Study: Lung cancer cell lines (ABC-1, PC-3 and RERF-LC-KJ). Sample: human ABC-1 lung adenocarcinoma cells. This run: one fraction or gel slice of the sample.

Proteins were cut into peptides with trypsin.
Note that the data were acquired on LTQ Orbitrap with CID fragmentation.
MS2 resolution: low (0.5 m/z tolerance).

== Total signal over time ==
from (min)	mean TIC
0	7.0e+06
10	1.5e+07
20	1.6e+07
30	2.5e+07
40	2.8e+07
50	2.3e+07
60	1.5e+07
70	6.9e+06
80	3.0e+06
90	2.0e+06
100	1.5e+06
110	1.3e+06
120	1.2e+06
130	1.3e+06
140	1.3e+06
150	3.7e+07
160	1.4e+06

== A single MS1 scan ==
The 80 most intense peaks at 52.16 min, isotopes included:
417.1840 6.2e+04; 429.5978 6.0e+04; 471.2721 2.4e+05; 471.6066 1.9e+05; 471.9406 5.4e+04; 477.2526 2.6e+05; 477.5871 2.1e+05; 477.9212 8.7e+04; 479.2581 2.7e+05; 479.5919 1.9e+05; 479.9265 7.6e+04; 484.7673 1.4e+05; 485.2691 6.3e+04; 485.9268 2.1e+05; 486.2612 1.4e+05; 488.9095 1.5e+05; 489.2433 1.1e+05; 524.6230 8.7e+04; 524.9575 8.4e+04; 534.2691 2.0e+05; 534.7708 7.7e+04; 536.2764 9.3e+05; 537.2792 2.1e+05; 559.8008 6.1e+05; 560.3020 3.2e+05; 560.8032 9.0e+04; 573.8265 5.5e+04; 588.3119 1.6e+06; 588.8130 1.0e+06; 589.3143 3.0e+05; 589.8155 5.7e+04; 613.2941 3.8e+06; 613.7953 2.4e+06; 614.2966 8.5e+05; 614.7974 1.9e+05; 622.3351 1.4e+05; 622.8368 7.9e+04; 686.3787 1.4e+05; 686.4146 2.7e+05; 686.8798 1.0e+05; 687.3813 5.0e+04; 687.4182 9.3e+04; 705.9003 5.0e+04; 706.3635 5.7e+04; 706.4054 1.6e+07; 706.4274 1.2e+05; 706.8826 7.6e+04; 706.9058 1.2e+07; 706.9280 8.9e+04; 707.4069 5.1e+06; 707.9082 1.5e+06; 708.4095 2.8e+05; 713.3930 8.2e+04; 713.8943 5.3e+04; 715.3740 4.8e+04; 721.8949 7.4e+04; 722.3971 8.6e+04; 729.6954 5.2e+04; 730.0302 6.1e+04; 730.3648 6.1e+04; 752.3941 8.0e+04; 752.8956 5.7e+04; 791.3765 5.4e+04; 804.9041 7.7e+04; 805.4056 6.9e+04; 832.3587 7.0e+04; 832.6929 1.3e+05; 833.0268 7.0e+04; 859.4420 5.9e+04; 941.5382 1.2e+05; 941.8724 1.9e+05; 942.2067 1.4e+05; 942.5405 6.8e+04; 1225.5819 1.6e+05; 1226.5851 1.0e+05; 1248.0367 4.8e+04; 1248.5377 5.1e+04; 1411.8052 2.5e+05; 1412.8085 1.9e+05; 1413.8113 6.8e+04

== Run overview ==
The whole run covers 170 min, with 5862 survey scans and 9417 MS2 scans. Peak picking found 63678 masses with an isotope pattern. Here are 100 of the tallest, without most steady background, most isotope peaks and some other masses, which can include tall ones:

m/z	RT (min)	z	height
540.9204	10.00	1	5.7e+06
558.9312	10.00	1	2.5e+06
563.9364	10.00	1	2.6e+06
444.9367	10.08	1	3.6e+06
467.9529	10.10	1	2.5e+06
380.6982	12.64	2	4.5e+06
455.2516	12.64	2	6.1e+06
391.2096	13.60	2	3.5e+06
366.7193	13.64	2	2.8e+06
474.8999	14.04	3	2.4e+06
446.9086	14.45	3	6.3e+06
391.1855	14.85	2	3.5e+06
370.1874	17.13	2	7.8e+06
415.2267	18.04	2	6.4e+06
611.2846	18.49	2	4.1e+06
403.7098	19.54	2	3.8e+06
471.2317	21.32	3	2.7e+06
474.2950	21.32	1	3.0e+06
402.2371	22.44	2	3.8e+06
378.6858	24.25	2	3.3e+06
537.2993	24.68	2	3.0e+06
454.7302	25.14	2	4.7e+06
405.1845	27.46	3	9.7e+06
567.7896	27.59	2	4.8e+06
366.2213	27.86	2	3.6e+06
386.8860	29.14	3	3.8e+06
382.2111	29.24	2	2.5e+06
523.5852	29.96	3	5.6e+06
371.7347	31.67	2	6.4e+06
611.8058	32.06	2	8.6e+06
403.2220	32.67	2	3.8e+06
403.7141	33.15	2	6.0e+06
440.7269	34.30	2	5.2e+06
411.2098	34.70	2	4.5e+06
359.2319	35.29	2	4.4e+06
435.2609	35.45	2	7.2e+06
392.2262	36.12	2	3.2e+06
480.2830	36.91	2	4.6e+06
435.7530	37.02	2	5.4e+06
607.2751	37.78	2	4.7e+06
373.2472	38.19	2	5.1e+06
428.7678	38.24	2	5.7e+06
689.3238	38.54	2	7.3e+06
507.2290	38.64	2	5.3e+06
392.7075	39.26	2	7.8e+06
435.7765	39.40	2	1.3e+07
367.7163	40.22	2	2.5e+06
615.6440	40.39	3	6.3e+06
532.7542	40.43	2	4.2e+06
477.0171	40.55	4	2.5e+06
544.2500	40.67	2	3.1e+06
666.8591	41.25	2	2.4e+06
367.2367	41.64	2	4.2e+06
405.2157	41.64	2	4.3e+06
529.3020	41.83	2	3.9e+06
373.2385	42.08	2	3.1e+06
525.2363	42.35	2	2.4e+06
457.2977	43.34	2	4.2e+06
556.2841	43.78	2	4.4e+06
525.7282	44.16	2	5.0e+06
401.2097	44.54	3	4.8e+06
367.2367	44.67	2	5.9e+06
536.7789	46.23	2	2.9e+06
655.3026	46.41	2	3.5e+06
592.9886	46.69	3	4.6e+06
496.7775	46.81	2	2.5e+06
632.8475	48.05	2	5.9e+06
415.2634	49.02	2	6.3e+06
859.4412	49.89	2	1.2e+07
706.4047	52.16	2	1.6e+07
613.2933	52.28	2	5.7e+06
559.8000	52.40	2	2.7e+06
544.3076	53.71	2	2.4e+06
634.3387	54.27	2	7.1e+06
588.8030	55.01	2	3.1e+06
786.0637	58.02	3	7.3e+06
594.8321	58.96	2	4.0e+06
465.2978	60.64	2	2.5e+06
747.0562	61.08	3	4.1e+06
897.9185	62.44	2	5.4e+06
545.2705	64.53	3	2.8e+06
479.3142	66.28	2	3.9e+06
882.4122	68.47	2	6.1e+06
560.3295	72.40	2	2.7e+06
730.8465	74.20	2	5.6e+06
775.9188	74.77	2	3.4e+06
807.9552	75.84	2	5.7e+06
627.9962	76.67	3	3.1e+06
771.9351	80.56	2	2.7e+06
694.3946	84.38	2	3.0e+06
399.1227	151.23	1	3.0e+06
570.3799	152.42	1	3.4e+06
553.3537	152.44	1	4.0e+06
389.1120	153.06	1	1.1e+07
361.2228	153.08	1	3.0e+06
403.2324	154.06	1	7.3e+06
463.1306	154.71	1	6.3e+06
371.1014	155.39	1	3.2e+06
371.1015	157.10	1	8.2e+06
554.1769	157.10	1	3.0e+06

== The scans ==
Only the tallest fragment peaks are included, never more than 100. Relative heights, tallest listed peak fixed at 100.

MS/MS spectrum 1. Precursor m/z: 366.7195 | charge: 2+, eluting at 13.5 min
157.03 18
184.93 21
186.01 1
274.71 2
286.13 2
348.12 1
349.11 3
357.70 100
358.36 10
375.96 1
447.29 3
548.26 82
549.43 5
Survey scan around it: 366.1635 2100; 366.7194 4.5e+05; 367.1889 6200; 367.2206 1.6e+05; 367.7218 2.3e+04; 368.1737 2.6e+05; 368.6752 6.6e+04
Peak assignments:
a2 157.03
b2 184.93
y6++ 274.71
b3 286.13
prec-H2O++ 357.70
y5 447.29
y6 548.26
y6 iso1 549.43
Possible sequences: {"LATATGAK": "99%"}

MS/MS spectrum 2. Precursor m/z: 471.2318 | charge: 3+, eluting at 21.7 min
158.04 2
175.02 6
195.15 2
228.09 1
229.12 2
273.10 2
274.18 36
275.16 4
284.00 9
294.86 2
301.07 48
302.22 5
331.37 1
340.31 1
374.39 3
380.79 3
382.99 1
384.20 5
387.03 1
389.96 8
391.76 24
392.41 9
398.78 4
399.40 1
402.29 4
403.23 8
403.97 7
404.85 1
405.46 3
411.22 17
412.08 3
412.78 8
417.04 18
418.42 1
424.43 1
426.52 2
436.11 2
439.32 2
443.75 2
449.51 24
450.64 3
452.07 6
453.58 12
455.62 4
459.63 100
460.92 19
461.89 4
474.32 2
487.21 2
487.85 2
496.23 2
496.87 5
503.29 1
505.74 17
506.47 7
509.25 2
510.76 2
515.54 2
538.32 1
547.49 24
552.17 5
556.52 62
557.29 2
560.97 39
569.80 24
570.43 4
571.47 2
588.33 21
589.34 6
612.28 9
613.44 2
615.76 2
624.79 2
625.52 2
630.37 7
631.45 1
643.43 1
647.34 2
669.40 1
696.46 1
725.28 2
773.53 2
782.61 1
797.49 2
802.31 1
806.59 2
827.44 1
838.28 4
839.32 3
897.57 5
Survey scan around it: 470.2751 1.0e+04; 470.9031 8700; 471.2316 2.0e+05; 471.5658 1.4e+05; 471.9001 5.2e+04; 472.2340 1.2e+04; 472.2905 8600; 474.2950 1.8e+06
Peak assignments:
y1 175.02
a2 273.10
y2 274.18
b2 301.07
b3-H2O 384.20
y7++ 391.76
b3 402.29
y3 403.23
b7++ 412.78
y11+++ 417.04
y8++ 449.51
b8-H2O++ 460.92
y4 474.32
y10-H2O++ 547.49
y10++ 556.52
b10-H2O++ 560.97
b10++ 569.80
y5 588.33
y5 iso1 589.34
b5-H2O 612.28
b5-H2O iso1 613.44
y11++ 624.79
b5 630.37
b5 iso1 631.45
Possible sequences: {"YHTIN[+0.9840]GHNAEVR": "99%"}

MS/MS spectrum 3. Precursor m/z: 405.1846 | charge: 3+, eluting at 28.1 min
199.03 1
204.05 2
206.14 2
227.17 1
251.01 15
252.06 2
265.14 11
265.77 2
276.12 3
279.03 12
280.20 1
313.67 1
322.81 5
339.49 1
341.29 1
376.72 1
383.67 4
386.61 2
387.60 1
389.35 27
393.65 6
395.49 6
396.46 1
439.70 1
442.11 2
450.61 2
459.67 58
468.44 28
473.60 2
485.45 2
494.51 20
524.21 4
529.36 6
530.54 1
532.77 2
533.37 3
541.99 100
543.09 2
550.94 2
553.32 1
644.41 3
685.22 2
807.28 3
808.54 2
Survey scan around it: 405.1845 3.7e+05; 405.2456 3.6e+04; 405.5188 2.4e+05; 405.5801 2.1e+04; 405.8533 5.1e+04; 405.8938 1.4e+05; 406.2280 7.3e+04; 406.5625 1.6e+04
Peak assignments:
a2 251.01
y5++ 265.14
b2 279.03
y6++ 322.81
b6++ 386.61
y8-H2O++ or y8-NH3++ 459.67
y8++ 468.44
y5 529.36
y5 iso1 530.54
y9-H2O++ 532.77
y9++ 541.99
b5 685.22
y7 807.28
Possible sequences: {"MFQYDSTHGK": "99%"}

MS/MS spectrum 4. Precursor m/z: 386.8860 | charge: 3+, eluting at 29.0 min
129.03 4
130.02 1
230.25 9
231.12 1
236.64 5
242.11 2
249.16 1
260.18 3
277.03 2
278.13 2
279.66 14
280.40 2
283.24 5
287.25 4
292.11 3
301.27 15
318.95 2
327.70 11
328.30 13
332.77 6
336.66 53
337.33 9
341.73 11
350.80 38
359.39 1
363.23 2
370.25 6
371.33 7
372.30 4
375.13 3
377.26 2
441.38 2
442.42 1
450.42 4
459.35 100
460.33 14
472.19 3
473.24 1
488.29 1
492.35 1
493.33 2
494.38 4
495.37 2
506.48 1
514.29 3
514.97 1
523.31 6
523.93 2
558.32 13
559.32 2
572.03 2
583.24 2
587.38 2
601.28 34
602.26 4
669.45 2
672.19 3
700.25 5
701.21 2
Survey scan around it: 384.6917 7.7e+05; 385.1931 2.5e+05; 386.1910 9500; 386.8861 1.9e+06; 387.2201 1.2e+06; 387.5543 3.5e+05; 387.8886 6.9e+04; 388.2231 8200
Peak assignments:
y4++ 230.25
y2 260.18
y5++ 279.66
b5++ 301.27
b6-H2O++ 341.73
b6++ 350.80
y3-H2O 370.25
y4 or y8++ 459.35
b4 472.19
b4 iso1 473.24
y9++ 523.31
y5 558.32
y5 iso1 559.32
b5 601.28
b5 iso1 602.26
b6 700.25
b6 iso1 701.21
Possible sequences: {"LKDDEVAQLK": "99%"}

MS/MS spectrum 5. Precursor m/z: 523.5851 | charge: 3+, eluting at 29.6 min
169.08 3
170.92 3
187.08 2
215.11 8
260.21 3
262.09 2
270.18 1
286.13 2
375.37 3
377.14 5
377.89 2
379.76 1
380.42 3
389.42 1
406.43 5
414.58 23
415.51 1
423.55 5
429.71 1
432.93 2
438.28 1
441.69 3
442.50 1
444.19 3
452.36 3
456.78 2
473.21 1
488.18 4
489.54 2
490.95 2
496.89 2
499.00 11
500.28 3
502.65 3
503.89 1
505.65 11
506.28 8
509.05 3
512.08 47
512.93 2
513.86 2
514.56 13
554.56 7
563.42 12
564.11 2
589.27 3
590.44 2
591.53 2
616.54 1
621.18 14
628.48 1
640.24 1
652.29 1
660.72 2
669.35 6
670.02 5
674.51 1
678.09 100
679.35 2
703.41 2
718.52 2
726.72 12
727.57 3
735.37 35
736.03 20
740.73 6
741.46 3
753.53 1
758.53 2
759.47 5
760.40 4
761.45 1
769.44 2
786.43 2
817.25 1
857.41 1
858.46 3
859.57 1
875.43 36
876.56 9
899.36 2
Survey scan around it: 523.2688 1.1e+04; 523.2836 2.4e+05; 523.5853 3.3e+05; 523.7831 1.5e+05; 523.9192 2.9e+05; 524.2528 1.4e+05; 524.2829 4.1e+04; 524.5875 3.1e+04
Peak assignments:
a2 187.08
b2 215.11
y3 375.37
y10+++ 414.58
b4 444.19
y4 488.18
y8++ 499.00
y9++ 563.42
y10++ 621.18
y11++ 678.09
y12-H2O++ or y12-NH3++ 726.72
y12++ 735.37
Possible sequences: {"VDNDENEHQLSLR": "99%"}

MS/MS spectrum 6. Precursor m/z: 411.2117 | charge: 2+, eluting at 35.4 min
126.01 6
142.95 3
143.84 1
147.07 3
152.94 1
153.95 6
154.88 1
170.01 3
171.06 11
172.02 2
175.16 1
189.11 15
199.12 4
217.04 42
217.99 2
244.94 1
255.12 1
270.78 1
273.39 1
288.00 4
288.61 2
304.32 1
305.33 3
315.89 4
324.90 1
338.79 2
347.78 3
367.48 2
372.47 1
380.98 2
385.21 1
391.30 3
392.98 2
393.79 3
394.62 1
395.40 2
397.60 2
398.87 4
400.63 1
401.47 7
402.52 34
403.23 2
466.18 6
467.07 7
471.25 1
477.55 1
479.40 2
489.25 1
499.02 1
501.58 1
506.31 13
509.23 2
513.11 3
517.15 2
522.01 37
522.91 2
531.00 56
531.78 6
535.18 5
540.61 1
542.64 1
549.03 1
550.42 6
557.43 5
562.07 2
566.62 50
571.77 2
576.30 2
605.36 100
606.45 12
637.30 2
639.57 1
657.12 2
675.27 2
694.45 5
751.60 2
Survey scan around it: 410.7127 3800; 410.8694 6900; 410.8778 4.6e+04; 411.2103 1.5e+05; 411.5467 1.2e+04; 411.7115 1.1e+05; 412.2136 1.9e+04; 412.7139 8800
Peak assignments:
y1 147.07
a2 189.11
b2-H2O 199.12
b2 217.04
y3 391.30
prec-H2O++ 402.52
y4 506.31
b5 562.07
y5 605.36
y5 iso1 606.45
b6 675.27
Possible sequences: {"SEVDMLK": "98%"}

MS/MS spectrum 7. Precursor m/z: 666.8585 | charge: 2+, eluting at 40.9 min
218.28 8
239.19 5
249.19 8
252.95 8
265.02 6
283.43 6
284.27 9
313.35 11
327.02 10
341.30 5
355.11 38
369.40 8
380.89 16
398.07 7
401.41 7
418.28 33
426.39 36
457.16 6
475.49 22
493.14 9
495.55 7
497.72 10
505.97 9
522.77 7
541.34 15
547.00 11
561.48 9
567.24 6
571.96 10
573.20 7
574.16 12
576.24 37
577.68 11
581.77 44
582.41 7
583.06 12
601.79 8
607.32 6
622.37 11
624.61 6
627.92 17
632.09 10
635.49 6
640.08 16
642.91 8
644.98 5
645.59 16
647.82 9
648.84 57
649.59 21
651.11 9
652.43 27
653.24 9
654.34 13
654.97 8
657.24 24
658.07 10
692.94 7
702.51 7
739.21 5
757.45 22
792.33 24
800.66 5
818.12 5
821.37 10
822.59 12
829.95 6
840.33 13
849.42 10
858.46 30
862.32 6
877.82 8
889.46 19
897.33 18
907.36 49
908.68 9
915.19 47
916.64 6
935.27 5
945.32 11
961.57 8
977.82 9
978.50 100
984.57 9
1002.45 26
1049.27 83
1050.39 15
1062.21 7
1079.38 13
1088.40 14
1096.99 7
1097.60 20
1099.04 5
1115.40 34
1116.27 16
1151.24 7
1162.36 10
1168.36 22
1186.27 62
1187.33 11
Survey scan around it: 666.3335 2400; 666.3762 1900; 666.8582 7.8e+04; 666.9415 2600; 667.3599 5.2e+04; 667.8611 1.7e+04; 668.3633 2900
Peak assignments:
y2 218.28
b3 284.27
b4 355.11
a5 398.07
y4 418.28
b5 426.39
y5-H2O 457.16
b6 541.34
y6 576.24
y12++ 581.77
b8-H2O 739.21
b8 757.45
y8 792.33
b9-H2O 840.33
b9 858.46
b10-H2O 897.33
y9 907.36
b10 915.19
y10 978.50
b11 1002.45
y11 1049.27
y11 iso1 1050.39
b12-H2O 1097.60
b12 1115.40
b12 iso1 1116.27
y12 1162.36
b13 1186.27
b13 iso1 1187.33
Possible sequences: {"GILAADESTGSIAK": "99%"}

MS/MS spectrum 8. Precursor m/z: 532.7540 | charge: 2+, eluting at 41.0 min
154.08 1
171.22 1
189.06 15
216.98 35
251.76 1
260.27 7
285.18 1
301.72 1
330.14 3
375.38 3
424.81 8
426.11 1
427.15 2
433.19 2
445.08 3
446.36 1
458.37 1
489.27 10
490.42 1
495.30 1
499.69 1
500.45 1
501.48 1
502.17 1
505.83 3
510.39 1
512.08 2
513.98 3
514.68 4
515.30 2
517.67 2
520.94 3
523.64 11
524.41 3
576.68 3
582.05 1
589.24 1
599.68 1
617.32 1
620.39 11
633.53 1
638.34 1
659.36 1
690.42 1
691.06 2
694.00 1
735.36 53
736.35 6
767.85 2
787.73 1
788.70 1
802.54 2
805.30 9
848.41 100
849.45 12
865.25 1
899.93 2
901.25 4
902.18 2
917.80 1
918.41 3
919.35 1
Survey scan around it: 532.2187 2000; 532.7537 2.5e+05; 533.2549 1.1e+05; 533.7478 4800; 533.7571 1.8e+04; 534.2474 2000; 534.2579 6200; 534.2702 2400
Peak assignments:
a2 189.06
b2 216.98
y2 260.27
b3 330.14
y3 375.38
y7++ 424.81
b4-H2O 427.15
b4 445.08
y4 489.27
y4 iso1 490.42
prec-H2O++ 523.64
y5 620.39
y6 735.36
y6 iso1 736.35
b7 805.30
y7 848.41
y7 iso1 849.45
b8-NH3 901.25
b8-NH3 iso1 902.18
b8 918.41
b8 iso1 919.35
Possible sequences: {"SEIDMNDIK": "99%"}

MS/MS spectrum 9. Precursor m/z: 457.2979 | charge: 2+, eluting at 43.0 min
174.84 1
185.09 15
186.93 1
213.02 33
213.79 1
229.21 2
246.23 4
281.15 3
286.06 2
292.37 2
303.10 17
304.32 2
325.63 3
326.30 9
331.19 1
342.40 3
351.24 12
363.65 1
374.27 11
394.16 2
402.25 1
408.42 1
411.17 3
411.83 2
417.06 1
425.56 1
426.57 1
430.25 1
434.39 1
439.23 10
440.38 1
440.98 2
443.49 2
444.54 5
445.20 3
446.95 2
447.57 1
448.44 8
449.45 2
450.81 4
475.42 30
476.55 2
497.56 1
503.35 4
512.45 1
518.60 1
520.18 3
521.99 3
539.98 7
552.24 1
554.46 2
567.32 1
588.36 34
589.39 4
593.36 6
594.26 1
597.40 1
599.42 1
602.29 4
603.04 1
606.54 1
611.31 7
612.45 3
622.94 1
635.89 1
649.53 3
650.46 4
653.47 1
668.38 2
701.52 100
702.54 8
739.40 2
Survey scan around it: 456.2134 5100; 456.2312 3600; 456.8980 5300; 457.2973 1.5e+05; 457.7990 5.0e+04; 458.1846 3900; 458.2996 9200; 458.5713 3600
Peak assignments:
a2 185.09
b2 213.02
y2 246.23
y3 303.10
b3 326.30
y7++ 351.24
y4 374.27
b4 439.23
b4 iso1 440.38
y5 475.42
y5 iso1 476.55
y6 588.36
y6 iso1 589.39
b6-H2O 593.36
b6-H2O iso1 594.26
b6 611.31
b6 iso1 612.45
b7-H2O 650.46
y7 701.52
y7 iso1 702.54
Possible sequences: {"LVIITAGAR": "99%"}

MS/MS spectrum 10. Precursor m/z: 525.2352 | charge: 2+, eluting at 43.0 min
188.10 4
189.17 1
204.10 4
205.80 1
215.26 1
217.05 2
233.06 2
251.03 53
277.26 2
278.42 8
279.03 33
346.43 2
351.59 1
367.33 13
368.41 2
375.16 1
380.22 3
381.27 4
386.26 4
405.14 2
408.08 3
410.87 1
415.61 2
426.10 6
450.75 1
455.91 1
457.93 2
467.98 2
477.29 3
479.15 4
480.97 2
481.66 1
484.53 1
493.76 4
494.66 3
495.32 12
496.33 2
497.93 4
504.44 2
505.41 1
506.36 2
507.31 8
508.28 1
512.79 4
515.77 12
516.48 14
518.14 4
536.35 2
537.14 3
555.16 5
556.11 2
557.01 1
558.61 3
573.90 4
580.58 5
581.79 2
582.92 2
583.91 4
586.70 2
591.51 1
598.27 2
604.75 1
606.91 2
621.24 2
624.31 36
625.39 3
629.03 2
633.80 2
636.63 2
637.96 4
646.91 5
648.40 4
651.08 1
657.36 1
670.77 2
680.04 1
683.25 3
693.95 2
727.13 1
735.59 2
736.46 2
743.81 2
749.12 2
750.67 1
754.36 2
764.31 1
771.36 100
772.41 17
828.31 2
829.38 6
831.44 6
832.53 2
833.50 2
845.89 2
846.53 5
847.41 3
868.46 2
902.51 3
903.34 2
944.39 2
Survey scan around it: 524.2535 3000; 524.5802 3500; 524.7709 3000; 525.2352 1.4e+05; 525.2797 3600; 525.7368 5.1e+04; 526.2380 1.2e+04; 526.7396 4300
Peak assignments:
y2 204.10
a2 251.03
b2 279.03
y3 367.33
y3 iso1 368.41
b3-H2O 408.08
b3 426.10
y4 495.32
y4 iso1 496.33
prec-H2O++ 516.48
b4-H2O 537.14
b4 555.16
b4 iso1 556.11
y5 624.31
y5 iso1 625.39
b5 683.25
y6 771.36
y6 iso1 772.41
b6-NH3 829.38
Possible sequences: {"DYFEQYGK": "99%"}

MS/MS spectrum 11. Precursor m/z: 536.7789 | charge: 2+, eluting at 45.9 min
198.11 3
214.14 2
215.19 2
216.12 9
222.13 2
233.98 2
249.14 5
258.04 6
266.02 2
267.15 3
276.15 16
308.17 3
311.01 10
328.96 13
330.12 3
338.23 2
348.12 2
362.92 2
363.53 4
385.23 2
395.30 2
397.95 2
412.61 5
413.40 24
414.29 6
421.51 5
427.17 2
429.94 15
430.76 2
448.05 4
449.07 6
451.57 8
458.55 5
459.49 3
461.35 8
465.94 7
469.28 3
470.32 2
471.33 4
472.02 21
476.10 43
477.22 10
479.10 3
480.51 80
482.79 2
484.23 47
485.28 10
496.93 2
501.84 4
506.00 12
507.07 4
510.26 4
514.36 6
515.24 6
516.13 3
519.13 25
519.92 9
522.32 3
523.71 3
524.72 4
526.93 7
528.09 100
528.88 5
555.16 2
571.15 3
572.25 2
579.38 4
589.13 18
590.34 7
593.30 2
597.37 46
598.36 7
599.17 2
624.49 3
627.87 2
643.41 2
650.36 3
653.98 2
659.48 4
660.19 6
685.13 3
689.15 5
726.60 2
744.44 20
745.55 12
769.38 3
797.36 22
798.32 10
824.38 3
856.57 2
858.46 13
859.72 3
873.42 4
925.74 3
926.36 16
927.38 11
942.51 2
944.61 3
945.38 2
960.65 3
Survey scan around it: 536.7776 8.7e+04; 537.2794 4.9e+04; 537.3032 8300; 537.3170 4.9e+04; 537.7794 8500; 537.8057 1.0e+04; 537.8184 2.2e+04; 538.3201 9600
Peak assignments:
b2 215.19
y2 276.15
b3-H2O 311.01
b3 328.96
y3 413.40
y3 iso1 414.29
y7++ 429.94
b4 476.10
b4 iso1 477.22
y8++ 480.51
y4 484.23
y4 iso1 485.28
prec-H2O++ 528.09
y5-H2O 579.38
b5 589.13
y5 597.37
y5 iso1 598.36
b6 660.19
y6 744.44
y6 iso1 745.55
b7 797.36
b7 iso1 798.32
y7 858.46
b8 926.36
b8 iso1 927.38
Possible sequences: {"[+42.0106]-ATNFLAHEK": "99%"}

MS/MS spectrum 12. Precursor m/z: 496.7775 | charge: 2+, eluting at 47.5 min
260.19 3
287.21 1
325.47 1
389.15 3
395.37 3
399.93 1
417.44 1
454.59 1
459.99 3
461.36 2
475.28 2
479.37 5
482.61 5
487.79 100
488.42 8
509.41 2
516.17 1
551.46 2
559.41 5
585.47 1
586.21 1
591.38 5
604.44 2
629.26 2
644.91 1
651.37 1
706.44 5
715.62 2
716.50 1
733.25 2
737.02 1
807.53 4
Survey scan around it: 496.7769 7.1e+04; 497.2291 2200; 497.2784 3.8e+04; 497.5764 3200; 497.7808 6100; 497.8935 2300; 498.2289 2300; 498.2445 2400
Peak assignments:
y2 260.19
y3 389.15
y7-H2O++ 395.37
prec-H2O++ 487.79
y5 559.41
b6 604.44
y6 706.44
y7 807.53
Possible sequences: {"ANTFVAELK": "99%"}

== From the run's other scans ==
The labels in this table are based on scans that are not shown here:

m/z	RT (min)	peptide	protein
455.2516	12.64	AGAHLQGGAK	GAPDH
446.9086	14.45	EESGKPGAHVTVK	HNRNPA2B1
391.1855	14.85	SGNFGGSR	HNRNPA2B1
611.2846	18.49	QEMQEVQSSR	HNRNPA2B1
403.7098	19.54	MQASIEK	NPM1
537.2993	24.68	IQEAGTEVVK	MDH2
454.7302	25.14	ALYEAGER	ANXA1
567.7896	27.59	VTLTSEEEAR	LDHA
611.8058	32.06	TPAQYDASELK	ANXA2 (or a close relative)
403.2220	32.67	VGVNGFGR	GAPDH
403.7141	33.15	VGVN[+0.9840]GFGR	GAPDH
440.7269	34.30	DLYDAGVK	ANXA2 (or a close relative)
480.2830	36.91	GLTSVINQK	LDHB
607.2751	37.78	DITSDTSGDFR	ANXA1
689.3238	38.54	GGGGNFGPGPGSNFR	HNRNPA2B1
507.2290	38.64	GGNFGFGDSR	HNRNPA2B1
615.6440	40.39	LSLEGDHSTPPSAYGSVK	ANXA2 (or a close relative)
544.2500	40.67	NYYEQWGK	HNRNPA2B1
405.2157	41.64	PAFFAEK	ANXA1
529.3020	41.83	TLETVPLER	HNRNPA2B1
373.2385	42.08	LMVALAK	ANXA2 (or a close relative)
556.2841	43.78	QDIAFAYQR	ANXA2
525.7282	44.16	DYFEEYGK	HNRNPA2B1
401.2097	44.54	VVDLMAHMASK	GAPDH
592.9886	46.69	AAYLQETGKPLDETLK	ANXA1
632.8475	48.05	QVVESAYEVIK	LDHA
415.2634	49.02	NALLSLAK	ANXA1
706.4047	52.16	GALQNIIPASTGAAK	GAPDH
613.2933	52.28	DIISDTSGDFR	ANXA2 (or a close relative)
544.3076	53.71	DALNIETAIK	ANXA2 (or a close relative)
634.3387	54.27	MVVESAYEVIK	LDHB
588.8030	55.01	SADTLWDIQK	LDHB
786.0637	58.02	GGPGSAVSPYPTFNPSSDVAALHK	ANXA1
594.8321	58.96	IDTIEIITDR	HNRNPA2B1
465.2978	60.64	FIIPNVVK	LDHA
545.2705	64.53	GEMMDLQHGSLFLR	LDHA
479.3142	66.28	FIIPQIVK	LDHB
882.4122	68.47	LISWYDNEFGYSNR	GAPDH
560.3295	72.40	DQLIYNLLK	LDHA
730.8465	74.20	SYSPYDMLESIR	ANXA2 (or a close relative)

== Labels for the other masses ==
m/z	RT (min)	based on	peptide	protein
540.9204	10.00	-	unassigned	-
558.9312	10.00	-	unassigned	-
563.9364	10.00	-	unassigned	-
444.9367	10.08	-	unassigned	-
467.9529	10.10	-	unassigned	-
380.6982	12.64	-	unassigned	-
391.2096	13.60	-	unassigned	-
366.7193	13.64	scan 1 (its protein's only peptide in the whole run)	LATATGAK	WDR11 (rests on one peptide)
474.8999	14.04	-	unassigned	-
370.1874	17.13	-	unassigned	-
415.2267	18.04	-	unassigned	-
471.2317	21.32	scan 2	YHTIN[+0.9840]GHNAEVR	HNRNPA2B1
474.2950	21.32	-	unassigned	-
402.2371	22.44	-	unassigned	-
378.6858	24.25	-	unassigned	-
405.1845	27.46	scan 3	MFQYDSTHGK	GAPDH
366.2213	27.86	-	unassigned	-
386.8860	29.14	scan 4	LKDDEVAQLK	LDHB
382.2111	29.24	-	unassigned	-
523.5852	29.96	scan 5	VDNDENEHQLSLR	NPM1
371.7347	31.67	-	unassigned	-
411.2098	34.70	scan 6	SEVDMLK	ANXA2 (or a close relative)
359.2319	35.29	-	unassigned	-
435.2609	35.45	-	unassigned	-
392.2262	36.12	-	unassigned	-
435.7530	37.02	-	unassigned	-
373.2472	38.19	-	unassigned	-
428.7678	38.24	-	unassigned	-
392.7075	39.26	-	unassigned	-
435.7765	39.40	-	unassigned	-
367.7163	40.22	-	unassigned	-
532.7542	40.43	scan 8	SEIDMNDIK	ANXA1
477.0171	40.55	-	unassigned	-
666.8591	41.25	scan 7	GILAADESTGSIAK	ALDOA
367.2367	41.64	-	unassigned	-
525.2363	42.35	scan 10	DYFEQYGK	HNRNPA1 (or a close relative)
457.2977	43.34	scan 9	LVIITAGAR	LDHA (or a close relative)
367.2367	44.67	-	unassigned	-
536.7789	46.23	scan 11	[+42.0106]-ATNFLAHEK	EEF1D
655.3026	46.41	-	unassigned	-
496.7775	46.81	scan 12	ANTFVAELK	MDH2
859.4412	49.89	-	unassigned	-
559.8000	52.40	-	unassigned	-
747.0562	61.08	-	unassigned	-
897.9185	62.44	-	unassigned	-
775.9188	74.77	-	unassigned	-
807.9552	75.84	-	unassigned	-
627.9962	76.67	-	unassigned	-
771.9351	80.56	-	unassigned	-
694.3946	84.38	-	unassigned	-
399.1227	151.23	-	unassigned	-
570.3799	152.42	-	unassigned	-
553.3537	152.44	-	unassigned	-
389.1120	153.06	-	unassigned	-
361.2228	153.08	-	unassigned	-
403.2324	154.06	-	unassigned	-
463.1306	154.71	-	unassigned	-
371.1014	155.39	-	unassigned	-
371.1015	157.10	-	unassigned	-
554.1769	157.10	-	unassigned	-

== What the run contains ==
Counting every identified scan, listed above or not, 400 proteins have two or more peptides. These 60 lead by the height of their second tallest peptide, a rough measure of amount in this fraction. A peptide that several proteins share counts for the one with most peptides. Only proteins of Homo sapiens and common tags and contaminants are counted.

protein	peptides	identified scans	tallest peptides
Glyceraldehyde-3-phosphate dehydrogenase (GAPDH, P04406)	31	106	1.6e+07 9.7e+06 7.5e+06
Heterogeneous nuclear ribonucleoproteins A2/B1 (HNRNPA2B1, P22626)	30	121	8.8e+06 7.3e+06 6.3e+06
Annexin A1 (ANXA1, P04083)	19	105	7.7e+06 7.3e+06 6.3e+06
Annexin A2 (ANXA2, P07355)	21	95	8.6e+06 6.3e+06 6.3e+06
Nucleophosmin (NPM1, P06748)	9	29	5.6e+06 5.6e+06 3.8e+06
L-lactate dehydrogenase B chain (LDHB, P07195)	14	48	7.1e+06 4.8e+06 4.6e+06
L-lactate dehydrogenase A chain (LDHA, P00338)	17	44	5.9e+06 4.8e+06 4.2e+06
Trypsin (P00761, Sus scrofa), a common contaminant	6	19	8.2e+06 3.3e+06 1.2e+06
Malate dehydrogenase, mitochondrial (MDH2, P40926)	17	40	3.0e+06 2.5e+06 2.2e+06
Elongation factor 1-alpha 1 (EEF1A1, P68104) (or a close relative)	11	21	2.5e+06 2.4e+06 2.0e+06
Heterogeneous nuclear ribonucleoprotein A1 (HNRNPA1, P09651) (or a close relative)	17	35	2.4e+06 2.0e+06 1.9e+06
Elongation factor 1-delta (EEF1D, P29692)	14	26	2.9e+06 1.9e+06 1.9e+06
Fructose-bisphosphate aldolase A (ALDOA, P04075)	16	30	2.4e+06 1.7e+06 1.5e+06
LIM and SH3 domain protein 1 (LASP1, Q14847)	16	33	1.9e+06 1.6e+06 1.4e+06
Charged multivesicular body protein 4b (CHMP4B, Q9H444)	10	16	1.5e+06 1.4e+06 1.1e+06
Serine/arginine-rich splicing factor 1 (SRSF1, Q07955)	16	45	2.3e+06 1.3e+06 6.0e+05
PDZ and LIM domain protein 1 (PDLIM1, O00151)	15	20	1.9e+06 1.2e+06 8.4e+05
Leucine-rich repeat-containing protein 59 (LRRC59, Q96AG4)	11	14	1.9e+06 1.2e+06 9.7e+05
Histone H1.2 (H1-2, P16403)	6	10	1.6e+06 1.2e+06 8.9e+05
Large ribosomal subunit protein uL10 (RPLP0, P05388)	13	22	1.9e+06 1.0e+06 6.3e+05
Heterogeneous nuclear ribonucleoprotein D-like (HNRNPDL, O14979)	11	19	2.0e+06 1.0e+06 5.0e+05
Calponin-2 (CNN2, Q99439)	10	10	1.2e+06 1.0e+06 6.3e+04
Histone H1.5 (H1-5, P16401)	8	10	1.3e+06 1.0e+06 9.5e+05
Eukaryotic translation initiation factor 3 subunit J (EIF3J, O75822)	11	19	1.7e+06 9.1e+05 6.3e+05
Nascent polypeptide-associated complex subunit alpha (NACA, Q13765)	5	12	1.3e+06 9.0e+05 3.5e+05
Alpha-enolase (ENO1, P06733)	10	15	1.1e+06 8.6e+05 5.4e+05
Aminoacyl tRNA synthase complex-interacting multifunctional protein 1 (AIMP1, Q12904)	14	19	1.2e+06 8.0e+05 7.3e+05
Malate dehydrogenase, cytoplasmic (MDH1, P40925)	12	15	9.4e+05 7.8e+05 7.0e+05
Prohibitin-2 (PHB2, Q99623)	12	18	9.3e+05 7.5e+05 5.6e+05
Translocon-associated protein subunit alpha (SSR1, P43307)	3	3	7.7e+05 7.4e+05 1.4e+05
Actin, cytoplasmic 2 (ACTG1, P63261) (or a close relative)	15	25	1.2e+06 6.7e+05 5.2e+05
ADP/ATP translocase 2 (SLC25A5, P05141)	10	14	9.5e+05 6.5e+05 6.5e+05
Emerin (EMD, P50402)	14	16	6.2e+05 6.1e+05 5.8e+05
Serine/arginine-rich splicing factor 7 (SRSF7, Q16629)	4	5	7.5e+05 5.7e+05 2.9e+05
Guanine nucleotide-binding protein G(I)/G(S)/G(T) subunit beta-2 (GNB2, P62879)	6	6	7.7e+05 5.6e+05 2.8e+05
F-actin-capping protein subunit alpha-1 (CAPZA1, P52907)	8	15	9.6e+05 5.3e+05 4.2e+05
14-3-3 protein zeta/delta (YWHAZ, P63104)	8	12	5.8e+05 5.2e+05 3.5e+05
Tubulin alpha-1B chain (TUBA1B, P68363) (or a close relative)	9	10	5.7e+05 5.1e+05 2.7e+05
Small ribosomal subunit protein uS5 (RPS2, P15880)	6	9	5.8e+05 5.0e+05 3.1e+05
14-3-3 protein epsilon (YWHAE, P62258)	10	15	6.1e+05 4.8e+05 4.2e+05
Heterogeneous nuclear ribonucleoprotein H3 (HNRNPH3, P31942)	14	20	5.4e+05 4.7e+05 3.6e+05
Heterogeneous nuclear ribonucleoprotein A0 (HNRNPA0, Q13151)	8	10	5.0e+05 4.4e+05 3.6e+05
Proliferating cell nuclear antigen (PCNA, P12004)	10	10	4.4e+05 4.3e+05 4.0e+05
Non-selective voltage-gated ion channel VDAC1 (VDAC1, P21796)	10	11	6.8e+05 4.0e+05 3.2e+05
OCIA domain-containing protein 1 (OCIAD1, Q9NX40)	6	7	4.3e+05 4.0e+05 2.3e+05
Heme oxygenase 2 (HMOX2, P30519)	13	20	5.0e+05 3.9e+05 3.4e+05
Heterogeneous nuclear ribonucleoprotein A3 (HNRNPA3, P51991)	8	10	5.4e+05 3.9e+05 2.0e+05
Small ribosomal subunit protein uS3 (RPS3, P23396)	12	17	5.1e+05 3.7e+05 3.5e+05
Glyoxalase domain-containing protein 4 (GLOD4, Q9HC38)	6	8	4.0e+05 3.6e+05 3.0e+05
m7GpppX diphosphatase (DCPS, Q96C86)	8	9	3.7e+05 3.5e+05 6.3e+04
Galectin-3 (LGALS3, P17931)	6	7	4.3e+05 3.4e+05 2.6e+05
Keratin, type I cytoskeletal 19 (KRT19, P08727)	12	16	4.3e+05 3.3e+05 2.2e+05
Eukaryotic translation initiation factor 2 subunit 1 (EIF2S1, P05198)	8	9	4.0e+05 3.3e+05 2.9e+05
RNA-binding protein Raly (RALY, Q9UKM9)	10	10	3.4e+05 3.2e+05 2.9e+05
Transcription elongation factor A protein 1 (TCEA1, P23193)	12	15	3.4e+05 3.1e+05 3.0e+05
Pyridoxal kinase (PDXK, O00764)	9	12	3.5e+05 3.1e+05 1.8e+05
rRNA 2'-O-methyltransferase fibrillarin (FBL, P22087)	8	9	3.4e+05 3.1e+05 2.9e+05
Small ribosomal subunit protein eS1 (RPS3A, P61247)	9	11	6.3e+05 2.9e+05 2.8e+05
Non-selective voltage-gated ion channel VDAC2 (VDAC2, P45880)	7	7	3.7e+05 2.9e+05 2.1e+05
Aldo-keto reductase family 1 member B1 (AKR1B1, P15121)	5	5	3.7e+05 2.9e+05 2.7e+05